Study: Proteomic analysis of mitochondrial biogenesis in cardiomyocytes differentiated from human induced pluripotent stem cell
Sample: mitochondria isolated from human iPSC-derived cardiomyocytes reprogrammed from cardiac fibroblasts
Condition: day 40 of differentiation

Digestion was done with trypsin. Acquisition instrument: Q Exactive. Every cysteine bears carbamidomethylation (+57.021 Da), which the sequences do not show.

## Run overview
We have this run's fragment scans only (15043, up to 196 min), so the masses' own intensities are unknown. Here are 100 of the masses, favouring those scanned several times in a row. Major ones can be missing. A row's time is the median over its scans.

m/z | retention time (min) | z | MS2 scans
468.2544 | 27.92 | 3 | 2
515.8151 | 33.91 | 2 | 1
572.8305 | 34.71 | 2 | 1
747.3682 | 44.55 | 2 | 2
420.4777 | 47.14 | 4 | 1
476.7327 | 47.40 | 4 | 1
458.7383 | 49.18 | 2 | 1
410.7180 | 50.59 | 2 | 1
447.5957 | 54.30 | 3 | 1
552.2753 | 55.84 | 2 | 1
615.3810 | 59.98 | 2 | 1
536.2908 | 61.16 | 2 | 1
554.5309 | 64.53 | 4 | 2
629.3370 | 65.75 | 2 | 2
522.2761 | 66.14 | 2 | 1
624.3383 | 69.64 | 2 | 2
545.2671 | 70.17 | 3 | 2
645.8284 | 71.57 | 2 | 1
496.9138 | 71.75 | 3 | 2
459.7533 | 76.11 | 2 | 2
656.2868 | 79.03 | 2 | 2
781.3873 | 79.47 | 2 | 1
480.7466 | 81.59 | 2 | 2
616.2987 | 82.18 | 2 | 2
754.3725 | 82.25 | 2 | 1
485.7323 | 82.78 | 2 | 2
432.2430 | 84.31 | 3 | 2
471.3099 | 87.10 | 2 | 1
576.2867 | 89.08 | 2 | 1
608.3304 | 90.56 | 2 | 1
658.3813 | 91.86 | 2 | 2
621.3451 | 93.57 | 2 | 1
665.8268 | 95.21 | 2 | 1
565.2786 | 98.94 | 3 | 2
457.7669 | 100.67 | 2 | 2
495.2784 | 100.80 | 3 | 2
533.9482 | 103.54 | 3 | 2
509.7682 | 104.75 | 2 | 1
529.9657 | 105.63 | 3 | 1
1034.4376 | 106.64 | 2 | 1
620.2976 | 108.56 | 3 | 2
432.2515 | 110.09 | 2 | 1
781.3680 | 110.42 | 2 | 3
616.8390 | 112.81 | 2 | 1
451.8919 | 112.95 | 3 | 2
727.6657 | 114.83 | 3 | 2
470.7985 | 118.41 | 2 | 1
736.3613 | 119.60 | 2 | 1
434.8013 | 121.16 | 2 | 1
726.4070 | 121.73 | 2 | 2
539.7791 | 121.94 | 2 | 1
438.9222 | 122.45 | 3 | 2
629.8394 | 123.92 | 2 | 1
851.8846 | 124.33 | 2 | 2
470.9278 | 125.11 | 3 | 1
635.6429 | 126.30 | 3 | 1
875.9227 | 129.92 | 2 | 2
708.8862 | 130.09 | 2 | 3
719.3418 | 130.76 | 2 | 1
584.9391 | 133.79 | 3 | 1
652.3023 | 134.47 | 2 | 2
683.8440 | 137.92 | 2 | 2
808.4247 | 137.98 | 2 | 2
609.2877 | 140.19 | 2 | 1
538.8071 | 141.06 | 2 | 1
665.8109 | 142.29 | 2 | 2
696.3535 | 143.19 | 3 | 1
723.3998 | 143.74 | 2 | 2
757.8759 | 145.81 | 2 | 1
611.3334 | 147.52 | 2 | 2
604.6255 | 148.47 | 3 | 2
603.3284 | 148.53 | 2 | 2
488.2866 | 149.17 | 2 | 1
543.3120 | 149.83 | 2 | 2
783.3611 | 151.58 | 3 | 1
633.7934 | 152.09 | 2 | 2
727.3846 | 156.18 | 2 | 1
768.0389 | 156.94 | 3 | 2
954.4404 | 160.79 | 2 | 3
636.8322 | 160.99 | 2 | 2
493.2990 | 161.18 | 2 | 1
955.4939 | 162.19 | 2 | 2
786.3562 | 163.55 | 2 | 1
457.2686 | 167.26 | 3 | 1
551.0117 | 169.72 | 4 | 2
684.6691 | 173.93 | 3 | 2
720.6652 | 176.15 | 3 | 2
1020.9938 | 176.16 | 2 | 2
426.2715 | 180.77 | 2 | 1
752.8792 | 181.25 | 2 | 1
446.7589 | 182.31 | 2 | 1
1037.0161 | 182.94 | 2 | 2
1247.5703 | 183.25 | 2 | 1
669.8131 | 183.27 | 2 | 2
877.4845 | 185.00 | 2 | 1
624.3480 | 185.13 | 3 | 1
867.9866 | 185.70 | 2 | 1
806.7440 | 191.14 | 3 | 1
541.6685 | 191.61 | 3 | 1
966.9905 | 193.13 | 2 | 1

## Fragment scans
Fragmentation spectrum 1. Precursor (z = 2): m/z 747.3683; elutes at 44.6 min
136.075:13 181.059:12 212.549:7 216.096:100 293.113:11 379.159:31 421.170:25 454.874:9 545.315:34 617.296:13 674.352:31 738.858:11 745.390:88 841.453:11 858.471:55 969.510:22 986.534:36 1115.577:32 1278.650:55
Ion assignments: y4 (545.315); y5 +E (674.352); y6 +A (745.390); y7 +L (858.471); y8 +Q (986.534); y9 +E (1115.577); y10 +Y (1278.650); b2 +SQ (216.096); b3 +Y (379.159); y7-NH3 (841.453); y8-NH3 (969.510); precursor-NH3 2+ (738.858); int(YE) (293.113); int(QYE) (421.170); imm Y (136.075)
Rank 1: SQYEQLAEQNRK, probability 99%
From: Keratin, type I cytoskeletal 10 (KRT10, P13645) (or a close relative), a common contaminant

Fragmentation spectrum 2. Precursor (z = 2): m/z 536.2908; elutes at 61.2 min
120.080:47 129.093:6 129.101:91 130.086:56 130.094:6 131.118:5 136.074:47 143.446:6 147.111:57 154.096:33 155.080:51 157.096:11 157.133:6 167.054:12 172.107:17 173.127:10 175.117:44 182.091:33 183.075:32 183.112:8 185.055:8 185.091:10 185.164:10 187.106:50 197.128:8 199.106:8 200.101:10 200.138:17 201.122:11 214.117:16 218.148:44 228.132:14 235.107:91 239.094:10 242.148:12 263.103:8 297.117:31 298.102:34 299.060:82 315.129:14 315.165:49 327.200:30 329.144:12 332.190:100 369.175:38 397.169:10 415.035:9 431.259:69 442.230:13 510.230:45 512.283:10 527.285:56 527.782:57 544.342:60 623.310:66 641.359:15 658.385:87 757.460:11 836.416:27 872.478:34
Ion assignments: y1 +K (147.111); y2 +A (218.148); y3 +N (332.190); y4 +V (431.259); y5 +L (544.342); y6 +N (658.385); y7 +V (757.460); y8 +D (872.478); b2 +QA (200.101); b3 +D (315.129); y1-H2O (129.101); y1-NH3 (130.086); y2-H2O (200.138); y2-NH3 (201.122); y3-NH3 (315.165); y6-NH3 (641.359); b2-H2O (182.091); b2-NH3 (183.075); b3-H2O (297.117); b3-NH3 (298.102); b4-NH3 (397.169); b5-H2O (510.230); b6-H2O (623.310); b8-H2O (836.416); a2 (172.107); precursor-H2O 2+ (527.285); precursor-NH3 2+ (527.782); int(VN) (214.117); int(NL) (228.132); int(VNL) (327.200); int(DVN) (329.144); int(DVNL) (442.230)
Rank 1: QADVNLVNAK, probability 99%
From: D-3-phosphoglycerate dehydrogenase (PHGDH, O43175)

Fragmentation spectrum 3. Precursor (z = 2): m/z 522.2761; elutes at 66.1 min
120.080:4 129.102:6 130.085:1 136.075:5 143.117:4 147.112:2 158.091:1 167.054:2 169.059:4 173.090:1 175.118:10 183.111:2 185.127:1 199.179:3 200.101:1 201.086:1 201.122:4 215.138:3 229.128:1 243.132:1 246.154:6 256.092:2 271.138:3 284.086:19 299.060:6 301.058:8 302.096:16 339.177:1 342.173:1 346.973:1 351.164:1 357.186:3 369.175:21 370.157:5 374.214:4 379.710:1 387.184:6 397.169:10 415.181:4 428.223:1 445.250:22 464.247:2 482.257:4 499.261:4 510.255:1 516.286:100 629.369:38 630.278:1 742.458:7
Ion assignments: y1 +R (175.118); y2 +A (246.154); y3 +Q (374.214); y4 +A (445.250); y5 +A (516.286); y6 +I (629.369); y7 +L (742.458); b3 +EGD (302.096); b4 +L (415.181); y1-NH3 (158.091); y2-NH3 (229.128); y3-NH3 (357.186); y4-NH3 (428.223); y5-NH3 (499.261); b2-H2O (169.059); b3-H2O (284.086); b4-H2O (397.169); b5-H2O (510.255); a4 (387.184); int(IA) (185.127); int(AQ) (200.101); int(AAQ) (271.138); int(AAQA) (342.173)
Rank 1: EGDLIAAQAR, probability 50%; or EGDLLAAQAR, probability 50%
The sequence fits with Ile and with Leu.
From: Prelamin-A/C (LMNA, P02545)

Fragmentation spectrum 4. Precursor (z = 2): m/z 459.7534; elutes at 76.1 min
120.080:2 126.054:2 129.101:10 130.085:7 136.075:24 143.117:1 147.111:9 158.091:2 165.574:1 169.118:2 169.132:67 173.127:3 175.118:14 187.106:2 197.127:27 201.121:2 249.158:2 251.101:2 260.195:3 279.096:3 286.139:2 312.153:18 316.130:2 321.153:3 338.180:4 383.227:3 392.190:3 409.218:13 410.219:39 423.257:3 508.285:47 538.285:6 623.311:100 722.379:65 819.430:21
Ion assignments: y1 +R (175.118); y2 +Y (338.180); y3 +A (409.218); y4 +V (508.285); y5 +D (623.311); y6 +V (722.379); y7 +P (819.430); y7 2+ (410.219); b2 +VP (197.127); y1-NH3 (158.091); y2-NH3 (321.153); y3-NH3 (392.190); a2 (169.132); int(DVA) (286.139); int(PVD) (312.153); imm Y (136.075)
Rank 1: VPVDVAYR, probability 99%
From: Plectin (PLEC, Q15149) (or a close relative)

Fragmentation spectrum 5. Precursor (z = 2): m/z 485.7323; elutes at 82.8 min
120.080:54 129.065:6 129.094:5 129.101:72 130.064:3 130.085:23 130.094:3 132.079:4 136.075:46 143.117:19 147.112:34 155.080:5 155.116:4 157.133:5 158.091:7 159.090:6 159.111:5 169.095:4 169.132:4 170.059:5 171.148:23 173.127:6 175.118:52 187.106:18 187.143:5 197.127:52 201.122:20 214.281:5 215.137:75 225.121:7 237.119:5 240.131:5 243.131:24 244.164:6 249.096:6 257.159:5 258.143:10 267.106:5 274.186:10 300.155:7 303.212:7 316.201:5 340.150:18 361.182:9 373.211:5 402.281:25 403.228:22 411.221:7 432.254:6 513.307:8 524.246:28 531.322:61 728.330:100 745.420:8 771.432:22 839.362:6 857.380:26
Ion assignments: y1 +R (175.118); y3 +GE (361.182); y4 +Y (524.246); y6 +GF (728.330); y7 +E (857.380); b2 +LE (243.131); b3 +G (300.155); y1-NH3 (158.091); y7-H2O (839.362); b2-H2O (225.121); a2 (215.137); imm F (120.080); imm Y (136.075)
Rank 1: LEGFYGER, probability 99%
From: Dedicator of cytokinesis protein 7 (DOCK7, Q96N67)

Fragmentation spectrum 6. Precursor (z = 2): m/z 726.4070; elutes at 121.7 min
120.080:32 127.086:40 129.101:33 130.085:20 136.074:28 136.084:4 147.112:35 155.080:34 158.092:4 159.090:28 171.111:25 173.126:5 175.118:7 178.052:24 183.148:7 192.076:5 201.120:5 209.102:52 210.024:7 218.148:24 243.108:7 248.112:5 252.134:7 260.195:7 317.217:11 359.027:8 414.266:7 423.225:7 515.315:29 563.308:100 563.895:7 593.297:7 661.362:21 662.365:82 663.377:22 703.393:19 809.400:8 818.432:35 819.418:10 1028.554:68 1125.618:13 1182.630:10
Ion assignments: y1 +K (147.112); y2 +A (218.148); y3 +V (317.217); y5 +PT (515.315); y7 +ST (703.393); y10 +PLD (1028.554); y11 +P (1125.618); y11 2+ (563.308); y12 +G (1182.630); b2 +IG (171.111); y1-H2O (129.101); y1-NH3 (130.085); y2-NH3 (201.120); int(GP-CO) (127.086); int(GP) (155.080); int(GPP) (252.134)
Rank 1: IGVGPPLDSTPTVAK, probability 99%
From: Titin (TTN, Q8WZ42)

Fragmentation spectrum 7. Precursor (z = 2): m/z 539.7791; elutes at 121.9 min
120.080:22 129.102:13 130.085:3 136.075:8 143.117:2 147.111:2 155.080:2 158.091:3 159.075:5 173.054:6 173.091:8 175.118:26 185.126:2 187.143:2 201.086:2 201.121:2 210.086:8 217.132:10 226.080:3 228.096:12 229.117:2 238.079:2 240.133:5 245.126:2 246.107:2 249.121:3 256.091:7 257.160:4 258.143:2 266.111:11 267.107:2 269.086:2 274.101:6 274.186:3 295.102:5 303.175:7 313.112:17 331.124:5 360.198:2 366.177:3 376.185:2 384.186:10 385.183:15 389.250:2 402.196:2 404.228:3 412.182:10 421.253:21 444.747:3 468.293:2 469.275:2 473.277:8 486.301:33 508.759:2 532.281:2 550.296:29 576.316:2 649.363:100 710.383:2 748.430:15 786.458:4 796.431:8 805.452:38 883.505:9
Ion assignments: y1 +R (175.118); y2 +V (274.186); y3 +F (421.253); y4 +E (550.296); y5 +V (649.363); y6 +V (748.430); y7 +G (805.452); b2 +DG (173.054); b3 +T (274.101); b4 +G (331.124); y1-NH3 (158.091); y2-NH3 (257.160); y3-NH3 (404.228); y4-H2O (532.281); y8-H2O 2+ (444.747); b3-H2O (256.091); b4-H2O (313.112); b5-H2O (412.182); a3 (246.107); int(GT) (159.075); int(VE-CO) (201.121); int(VE) (229.117); int(TGV-H2O) (240.133); int(TGV) (258.143); int(VEF) (376.185); imm F (120.080)
Rank 1: DGTGVVEFVR, probability 99%
From: Serine/arginine-rich splicing factor 1 (SRSF1, Q07955)

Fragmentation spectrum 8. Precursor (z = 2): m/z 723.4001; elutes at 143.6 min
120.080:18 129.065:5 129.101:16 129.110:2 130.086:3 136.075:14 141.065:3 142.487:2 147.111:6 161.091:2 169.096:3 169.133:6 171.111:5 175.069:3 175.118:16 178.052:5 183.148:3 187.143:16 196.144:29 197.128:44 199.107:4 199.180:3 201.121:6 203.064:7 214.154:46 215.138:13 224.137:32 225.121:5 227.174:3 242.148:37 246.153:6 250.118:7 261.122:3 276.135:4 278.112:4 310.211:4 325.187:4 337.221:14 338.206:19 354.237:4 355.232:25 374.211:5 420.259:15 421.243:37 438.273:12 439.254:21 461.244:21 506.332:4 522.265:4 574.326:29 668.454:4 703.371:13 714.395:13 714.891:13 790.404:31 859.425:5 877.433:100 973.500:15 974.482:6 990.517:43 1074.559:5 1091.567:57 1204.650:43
Ion assignments: y1 +R (175.118); y2 +A (246.153); y3 +Q (374.211); y4 +S (461.244); y5 +L (574.326); y6 +E (703.371); y7 +S (790.404); y8 +S (877.433); y9 +L (990.517); y10 +T (1091.567); y11 +L (1204.650); b2 +QL (242.148); b3 +L (355.232); y8-H2O (859.425); y9-NH3 (973.500); b2-H2O (224.137); b2-NH3 (225.121); b3-H2O (337.221); b3-NH3 (338.206); b4-H2O (438.273); b4-NH3 (439.254); a2 (214.154); precursor-H2O 2+ (714.395); precursor-NH3 2+ (714.891); int(SS) (175.069); int(LT-CO) (187.143); int(LT-H2O) (197.128); int(LL-CO) (199.180); int(LS) (201.121); int(LT) (215.138); int(LL) (227.174)
Rank 1: QLLTLSSELSQAR, probability 99%
From: Ezrin (EZR, P15311)

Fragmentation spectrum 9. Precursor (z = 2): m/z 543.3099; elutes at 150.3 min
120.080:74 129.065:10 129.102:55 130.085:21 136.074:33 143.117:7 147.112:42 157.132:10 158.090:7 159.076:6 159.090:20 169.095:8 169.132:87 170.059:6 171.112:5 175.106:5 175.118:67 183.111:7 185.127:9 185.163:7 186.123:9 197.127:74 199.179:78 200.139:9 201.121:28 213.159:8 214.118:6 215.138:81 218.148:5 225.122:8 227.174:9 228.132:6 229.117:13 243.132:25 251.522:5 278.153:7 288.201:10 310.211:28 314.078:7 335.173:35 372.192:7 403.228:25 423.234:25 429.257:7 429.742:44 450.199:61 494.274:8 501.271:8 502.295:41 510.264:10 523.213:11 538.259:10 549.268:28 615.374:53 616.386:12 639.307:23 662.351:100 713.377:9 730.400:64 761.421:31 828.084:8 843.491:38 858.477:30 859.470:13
Ion assignments: y1 +R (175.118); y3 +LD (403.228); y4 +V (502.295); y5 +L (615.374); y6 +D (730.400); y7 +I (843.491); b2 +EI (243.132); y1-NH3 (158.090); y6-NH3 (713.377); b2-H2O (225.122); a2 (215.138)
Rank 1: EIIDLVLDR, probability 99%
From: Tubulin alpha-1A chain (TUBA1A, Q71U36) (or a close relative)

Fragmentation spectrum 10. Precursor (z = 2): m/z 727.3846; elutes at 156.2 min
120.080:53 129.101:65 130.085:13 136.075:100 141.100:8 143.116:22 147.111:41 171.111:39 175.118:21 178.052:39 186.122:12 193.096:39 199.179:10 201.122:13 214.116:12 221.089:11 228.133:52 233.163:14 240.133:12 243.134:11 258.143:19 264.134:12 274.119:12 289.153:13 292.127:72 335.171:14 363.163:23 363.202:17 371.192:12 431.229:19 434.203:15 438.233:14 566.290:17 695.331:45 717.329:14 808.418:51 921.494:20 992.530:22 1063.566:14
Ion assignments: y1 +K (147.111); y3 +YQ (438.233); y4 +Q (566.290); y5 +E (695.331); y6 +L (808.418); y7 +L (921.494); y8 +A (992.530); y9 +A (1063.566); b2 +VA (171.111); b3 +G (228.133); y1-H2O (129.101); y1-NH3 (130.085); y2-NH3 (258.143); a2 (143.116); int(GY-CO) (193.096); int(GY) (221.089); int(LE) (243.134); int(QY-CO) (264.134); int(QY) (292.127); int(AGYA) (363.163); int(LEQ) (371.192); imm Y (136.075)
Rank 1: VAGYAALLEQYQK, probability 99%
From: Alpha-soluble NSF attachment protein (NAPA, P54920)

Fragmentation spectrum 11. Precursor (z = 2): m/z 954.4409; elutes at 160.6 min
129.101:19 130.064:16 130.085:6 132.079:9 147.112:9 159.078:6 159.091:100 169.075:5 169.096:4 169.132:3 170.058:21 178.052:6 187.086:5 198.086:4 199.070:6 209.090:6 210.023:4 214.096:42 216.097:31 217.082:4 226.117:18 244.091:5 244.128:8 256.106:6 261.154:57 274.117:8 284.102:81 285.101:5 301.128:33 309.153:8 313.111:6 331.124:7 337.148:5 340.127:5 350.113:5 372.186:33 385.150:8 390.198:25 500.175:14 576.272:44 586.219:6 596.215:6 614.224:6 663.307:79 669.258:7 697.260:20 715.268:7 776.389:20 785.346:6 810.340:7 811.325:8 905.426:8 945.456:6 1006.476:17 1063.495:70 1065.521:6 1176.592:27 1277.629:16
Ion assignments: y1 +K (147.112); y2 +N (261.154); y3 +E (390.198); y4 +W (576.272); y5 +S (663.307); y6 +I (776.389); y7 +E (905.426); y8 +T (1006.476); y9 +G (1063.495); y10 +L (1176.592); y11 +T (1277.629); b2 +WN (301.128); y1-H2O (129.101); y1-NH3 (130.085); y2-NH3 (244.128); y3-H2O (372.186); b2-NH3 (284.102); b3-NH3 (385.150); b4-NH3 (500.175); b5-NH3 (614.224); b6-NH3 (715.268); int(NT-H2O) (198.086); int(TD-H2O) (199.070); int(NT) (216.097); int(TD) (217.082); int(EN) (244.091); int(SW-H2O) (256.106); int(SW) (274.117); int(NTD-H2O) (313.111); int(NTD) (331.124); imm W (159.091)
Rank 1: WNTDNTLGTEISWENK, probability 99%
From: Non-selective voltage-gated ion channel VDAC3 (VDAC3, Q9Y277)

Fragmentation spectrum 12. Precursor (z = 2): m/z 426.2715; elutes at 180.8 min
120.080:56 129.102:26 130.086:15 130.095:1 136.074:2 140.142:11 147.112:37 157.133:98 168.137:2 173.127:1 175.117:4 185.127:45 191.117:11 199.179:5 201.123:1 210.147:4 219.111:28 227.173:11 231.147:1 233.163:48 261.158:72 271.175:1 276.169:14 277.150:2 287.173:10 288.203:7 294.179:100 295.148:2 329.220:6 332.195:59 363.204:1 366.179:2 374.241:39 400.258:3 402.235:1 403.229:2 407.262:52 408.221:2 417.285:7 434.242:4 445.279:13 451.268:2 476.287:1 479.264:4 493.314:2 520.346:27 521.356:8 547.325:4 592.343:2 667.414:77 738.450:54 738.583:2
Ion assignments: y1 +K (147.112); y2 +F (294.179); y3 +L (407.262); y4 +L (520.346); y5 +F (667.414); y6 +A (738.450); b2 +LA (185.127); b3 +F (332.195); b4 +L (445.279); y1-H2O (129.102); y1-NH3 (130.086); y2-H2O (276.169); y2-NH3 (277.150); a2 (157.133); a4 (417.285); int(AF-CO) (191.117); int(LL-CO) (199.179); int(AF) (219.111); int(LL) (227.173); int(FL-CO) (233.163); int(FL) (261.158); int(FLL) (374.241); imm F (120.080)
Rank 1: LAFLLFK, probability 95%
From: Large ribosomal subunit protein mL38 (MRPL38, Q96DV4)

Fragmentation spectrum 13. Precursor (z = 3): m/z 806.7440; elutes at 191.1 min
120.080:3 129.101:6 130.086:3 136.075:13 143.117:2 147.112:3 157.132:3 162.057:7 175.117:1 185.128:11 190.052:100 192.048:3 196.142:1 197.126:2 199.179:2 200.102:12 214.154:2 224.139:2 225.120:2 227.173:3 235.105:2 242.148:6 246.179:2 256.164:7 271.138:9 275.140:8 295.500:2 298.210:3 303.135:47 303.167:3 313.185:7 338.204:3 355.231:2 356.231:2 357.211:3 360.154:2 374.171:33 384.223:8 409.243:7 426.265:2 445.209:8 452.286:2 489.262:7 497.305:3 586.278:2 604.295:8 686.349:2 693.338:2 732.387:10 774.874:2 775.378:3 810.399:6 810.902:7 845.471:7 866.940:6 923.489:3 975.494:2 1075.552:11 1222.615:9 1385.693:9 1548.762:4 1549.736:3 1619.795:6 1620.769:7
Ion assignments: y1 +K (147.112); y2 +V (246.179); y4 +DQ (489.262); y5 +D (604.295); y6 +K (732.387); y7 +L (845.471); y9 +TE (1075.552); y10 +F (1222.615); y11 +Y (1385.693); y11 2+ (693.338); y12 +Y (1548.762); y12 2+ (774.874); y13 +A (1619.795); y13 2+ (810.399); y14 2+ +L (866.940); y15 2+ +L (923.489); b1 +[+42.0106]-M[+15.9949] (190.052); b2 +I (303.135); b3 +A (374.171); b4 +A (445.209); b6 +QL (686.349); y1-H2O (129.101); y1-NH3 (130.086); y3-NH3 (357.211); y5-H2O (586.278); a1 (162.057); a2 (275.140); int(IA-CO) (157.132); int(IA) (185.128); int(LL-CO) (199.179); int(AQ) (200.102); int(QL-CO) (214.154); int(LL) (227.173); int(AY) (235.105); int(QL) (242.148); int(IAA) (256.164); int(AAQ) (271.138); int(LLA) (298.210); int(AQL) (313.185); int(QLL) (355.231); int(IAAQ) (384.223); int(AQLL) (426.265); imm F (120.080); imm Y (136.075); y12 2+ M+1 (775.378); y13 2+ M+1 (810.902)
Rank 1: [+42.0106]-M[+15.9949]IAAQLLAYYFTELKDDQVK, probability 99%
From: Hexokinase-1 (HK1, P19367)

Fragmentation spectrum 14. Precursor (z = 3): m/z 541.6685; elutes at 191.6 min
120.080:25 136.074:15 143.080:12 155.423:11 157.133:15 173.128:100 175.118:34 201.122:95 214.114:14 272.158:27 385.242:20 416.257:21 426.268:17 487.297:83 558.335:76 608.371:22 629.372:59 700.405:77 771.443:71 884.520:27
Ion assignments: y1 +R (175.118); y4 +AAV (416.257); y5 +A (487.297); y6 +A (558.335); y7 +A (629.372); y8 +A (700.405); y9 +A (771.443); y10 +L (884.520); b2 +SL (201.122); b3 +A (272.158); b4 +L (385.242); b7-H2O (608.371); a2 (173.128); int(AA) (143.080)
Rank 1: SLALLGALLAAAAAAAVR, probability 99%
From: Selenoprotein N (SELENON, Q9NZV5)

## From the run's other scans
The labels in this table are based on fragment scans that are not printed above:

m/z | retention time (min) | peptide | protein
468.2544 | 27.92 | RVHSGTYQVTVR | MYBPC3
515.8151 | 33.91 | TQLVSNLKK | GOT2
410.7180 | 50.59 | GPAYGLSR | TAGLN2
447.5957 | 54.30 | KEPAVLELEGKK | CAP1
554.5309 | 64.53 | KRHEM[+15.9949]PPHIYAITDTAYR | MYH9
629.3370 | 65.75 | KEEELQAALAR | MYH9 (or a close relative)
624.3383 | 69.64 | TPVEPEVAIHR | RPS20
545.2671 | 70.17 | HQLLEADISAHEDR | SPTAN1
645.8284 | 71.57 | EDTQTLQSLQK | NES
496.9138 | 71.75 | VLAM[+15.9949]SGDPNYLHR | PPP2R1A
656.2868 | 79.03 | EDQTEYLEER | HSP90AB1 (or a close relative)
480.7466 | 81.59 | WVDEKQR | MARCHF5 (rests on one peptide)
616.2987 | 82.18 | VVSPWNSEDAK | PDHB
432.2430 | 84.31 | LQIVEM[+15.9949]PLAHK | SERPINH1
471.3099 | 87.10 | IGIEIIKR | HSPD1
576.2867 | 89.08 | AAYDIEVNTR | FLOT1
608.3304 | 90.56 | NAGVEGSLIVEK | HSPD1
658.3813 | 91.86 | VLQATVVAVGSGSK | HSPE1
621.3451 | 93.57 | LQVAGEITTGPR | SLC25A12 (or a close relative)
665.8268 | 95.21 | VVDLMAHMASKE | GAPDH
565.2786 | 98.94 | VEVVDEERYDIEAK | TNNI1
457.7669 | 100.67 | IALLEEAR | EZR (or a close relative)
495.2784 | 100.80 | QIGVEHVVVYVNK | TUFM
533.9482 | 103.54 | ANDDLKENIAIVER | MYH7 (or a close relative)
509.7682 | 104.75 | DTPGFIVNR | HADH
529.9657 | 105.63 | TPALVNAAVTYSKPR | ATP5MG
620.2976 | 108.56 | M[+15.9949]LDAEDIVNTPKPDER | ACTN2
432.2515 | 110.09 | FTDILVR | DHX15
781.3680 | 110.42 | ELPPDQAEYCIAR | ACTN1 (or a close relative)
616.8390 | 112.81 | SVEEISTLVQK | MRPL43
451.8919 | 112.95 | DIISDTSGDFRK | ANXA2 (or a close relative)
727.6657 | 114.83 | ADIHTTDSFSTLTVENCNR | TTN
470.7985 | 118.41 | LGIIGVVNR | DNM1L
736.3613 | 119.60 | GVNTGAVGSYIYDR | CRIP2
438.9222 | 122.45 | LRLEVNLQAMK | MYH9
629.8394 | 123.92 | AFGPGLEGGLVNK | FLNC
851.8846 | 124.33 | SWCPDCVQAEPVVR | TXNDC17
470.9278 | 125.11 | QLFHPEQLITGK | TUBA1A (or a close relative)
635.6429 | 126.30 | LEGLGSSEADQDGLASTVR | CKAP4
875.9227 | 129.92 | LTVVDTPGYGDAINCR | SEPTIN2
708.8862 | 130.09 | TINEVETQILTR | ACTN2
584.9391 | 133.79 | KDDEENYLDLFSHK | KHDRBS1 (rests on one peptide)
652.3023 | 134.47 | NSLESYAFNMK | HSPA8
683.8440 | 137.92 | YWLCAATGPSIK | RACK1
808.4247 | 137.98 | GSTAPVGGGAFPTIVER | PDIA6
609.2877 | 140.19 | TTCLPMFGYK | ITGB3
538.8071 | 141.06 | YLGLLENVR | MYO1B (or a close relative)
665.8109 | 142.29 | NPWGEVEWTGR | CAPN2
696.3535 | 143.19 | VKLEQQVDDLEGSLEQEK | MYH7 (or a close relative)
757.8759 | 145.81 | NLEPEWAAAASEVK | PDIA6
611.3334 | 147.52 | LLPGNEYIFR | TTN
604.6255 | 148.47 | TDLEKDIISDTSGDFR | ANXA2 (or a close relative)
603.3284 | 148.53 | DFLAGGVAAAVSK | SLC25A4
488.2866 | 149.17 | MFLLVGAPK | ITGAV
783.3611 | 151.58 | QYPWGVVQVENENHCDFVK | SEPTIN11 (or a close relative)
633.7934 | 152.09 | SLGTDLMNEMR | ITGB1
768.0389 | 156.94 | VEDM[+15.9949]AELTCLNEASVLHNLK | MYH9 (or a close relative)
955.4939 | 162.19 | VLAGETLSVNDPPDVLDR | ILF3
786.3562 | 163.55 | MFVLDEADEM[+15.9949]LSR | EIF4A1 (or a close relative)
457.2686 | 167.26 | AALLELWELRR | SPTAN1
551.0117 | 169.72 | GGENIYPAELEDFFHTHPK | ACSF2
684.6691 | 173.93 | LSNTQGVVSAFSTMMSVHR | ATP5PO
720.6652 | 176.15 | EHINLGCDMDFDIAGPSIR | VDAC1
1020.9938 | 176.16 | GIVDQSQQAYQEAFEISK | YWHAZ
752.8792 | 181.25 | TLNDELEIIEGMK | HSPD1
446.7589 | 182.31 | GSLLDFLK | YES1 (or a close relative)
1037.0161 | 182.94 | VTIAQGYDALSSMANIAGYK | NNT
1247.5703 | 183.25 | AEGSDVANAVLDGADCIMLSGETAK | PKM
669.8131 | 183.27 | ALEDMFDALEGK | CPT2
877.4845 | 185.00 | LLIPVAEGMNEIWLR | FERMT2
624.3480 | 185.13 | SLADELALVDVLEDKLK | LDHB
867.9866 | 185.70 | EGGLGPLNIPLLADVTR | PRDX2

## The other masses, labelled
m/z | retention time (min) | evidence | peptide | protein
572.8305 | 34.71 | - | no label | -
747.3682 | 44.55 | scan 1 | SQYEQLAEQNRK | KRT10 (or a close relative), a contaminant
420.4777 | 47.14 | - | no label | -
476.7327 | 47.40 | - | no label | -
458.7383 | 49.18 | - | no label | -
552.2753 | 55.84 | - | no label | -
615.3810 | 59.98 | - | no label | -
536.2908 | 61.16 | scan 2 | QADVNLVNAK | PHGDH
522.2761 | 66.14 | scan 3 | EGDLIAAQAR (I or L uncertain) | LMNA
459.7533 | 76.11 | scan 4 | VPVDVAYR | PLEC (or a close relative)
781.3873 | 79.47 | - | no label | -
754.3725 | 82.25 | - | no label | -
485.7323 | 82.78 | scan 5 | LEGFYGER | DOCK7
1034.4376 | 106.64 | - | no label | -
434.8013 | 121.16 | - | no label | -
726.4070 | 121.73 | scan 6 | IGVGPPLDSTPTVAK | TTN
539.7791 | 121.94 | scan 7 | DGTGVVEFVR | SRSF1
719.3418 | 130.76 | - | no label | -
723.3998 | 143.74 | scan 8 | QLLTLSSELSQAR | EZR
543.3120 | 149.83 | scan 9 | EIIDLVLDR | TUBA1A (or a close relative)
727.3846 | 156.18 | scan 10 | VAGYAALLEQYQK | NAPA
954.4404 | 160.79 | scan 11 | WNTDNTLGTEISWENK | VDAC3
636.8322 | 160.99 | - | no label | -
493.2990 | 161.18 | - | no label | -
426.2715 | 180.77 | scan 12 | LAFLLFK | MRPL38
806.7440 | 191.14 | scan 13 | [+42.0106]-M[+15.9949]IAAQLLAYYFTELKDDQVK | HK1
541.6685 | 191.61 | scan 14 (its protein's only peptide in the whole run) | SLALLGALLAAAAAAAVR | SELENON (rests on one peptide)
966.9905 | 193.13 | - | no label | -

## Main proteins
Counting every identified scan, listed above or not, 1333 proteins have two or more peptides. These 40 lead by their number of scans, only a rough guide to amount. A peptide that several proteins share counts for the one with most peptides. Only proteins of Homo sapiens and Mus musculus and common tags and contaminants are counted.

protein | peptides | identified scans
Titin (TTN, Q8WZ42) | 302 | 308
Myosin-9 (MYH9, P35579) | 120 | 192
Myosin-7 (MYH7, P12883) | 114 | 174
Actin, cytoplasmic 2 (ACTG1, P63261) | 28 | 148
ATP synthase F(1) complex subunit beta, mitochondrial (ATP5F1B, P06576) | 29 | 107
Filamin-C (FLNC, Q14315) | 83 | 97
Vimentin (VIM, P08670) | 45 | 97
Tubulin beta chain (TUBB, P07437) | 29 | 92
Cytoplasmic dynein 1 heavy chain 1 (DYNC1H1, Q14204) | 82 | 89
Alpha-actinin-1 (ACTN1, P12814) | 51 | 80
ATP synthase F(1) complex subunit alpha, mitochondrial (ATP5F1A, P25705) | 31 | 76
Glyceraldehyde-3-phosphate dehydrogenase (GAPDH, P04406) | 23 | 72
Keratin, type II cytoskeletal 8 (KRT8, P05787) | 35 | 66
Filamin-A (FLNA, P21333) | 59 | 65
Plectin (PLEC, Q15149) | 60 | 63
Clathrin heavy chain 1 (CLTC, Q00610) | 57 | 63
Myosin-6 (MYH6, P13533) | 36 | 62
Hexokinase-1 (HK1, P19367) | 45 | 61
Filamin-B (FLNB, O75369) | 55 | 60
Sarcoplasmic/endoplasmic reticulum calcium ATPase 2 (ATP2A2, P16615) | 39 | 60
Spectrin alpha chain, non-erythrocytic 1 (SPTAN1, Q13813) | 56 | 59
Tubulin alpha-1A chain (TUBA1A, Q71U36) (or a close relative) | 23 | 56
Endoplasmic reticulum chaperone BiP (HSPA5, P11021) | 31 | 52
60 kDa heat shock protein, mitochondrial (HSPD1, P10809) | 34 | 51
Trifunctional enzyme subunit alpha, mitochondrial (HADHA, P40939) | 33 | 50
Annexin A2 (ANXA2, P07355) | 27 | 45
Keratin, type I cytoskeletal 18 (KRT18, P05783) | 24 | 45
Non-selective voltage-gated ion channel VDAC1 (VDAC1, P21796) | 19 | 45
Endoplasmin (HSP90B1, P14625) | 37 | 44
Actin, aortic smooth muscle (ACTA2, P62736) (or a close relative) | 12 | 44
Keratin, type II cytoskeletal 1 (KRT1, P04264), a common contaminant | 31 | 43
Elongation factor 1-alpha 1 (EEF1A1, P68104) (or a close relative) | 17 | 42
Talin-1 (TLN1, Q9Y490) | 40 | 41
Pyruvate kinase PKM (PKM, P14618) | 24 | 41
Alpha-actinin-2 (ACTN2, P35609) | 30 | 40
Keratin, type I cytoskeletal 10 (KRT10, P13645), a common contaminant | 28 | 40
Isocitrate dehydrogenase [NADP], mitochondrial (IDH2, P48735) | 26 | 40
Spectrin beta chain, non-erythrocytic 1 (SPTBN1, Q01082) | 36 | 39
Prelamin-A/C (LMNA, P02545) | 31 | 37
Heat shock protein HSP 90-beta (HSP90AB1, P08238) | 27 | 37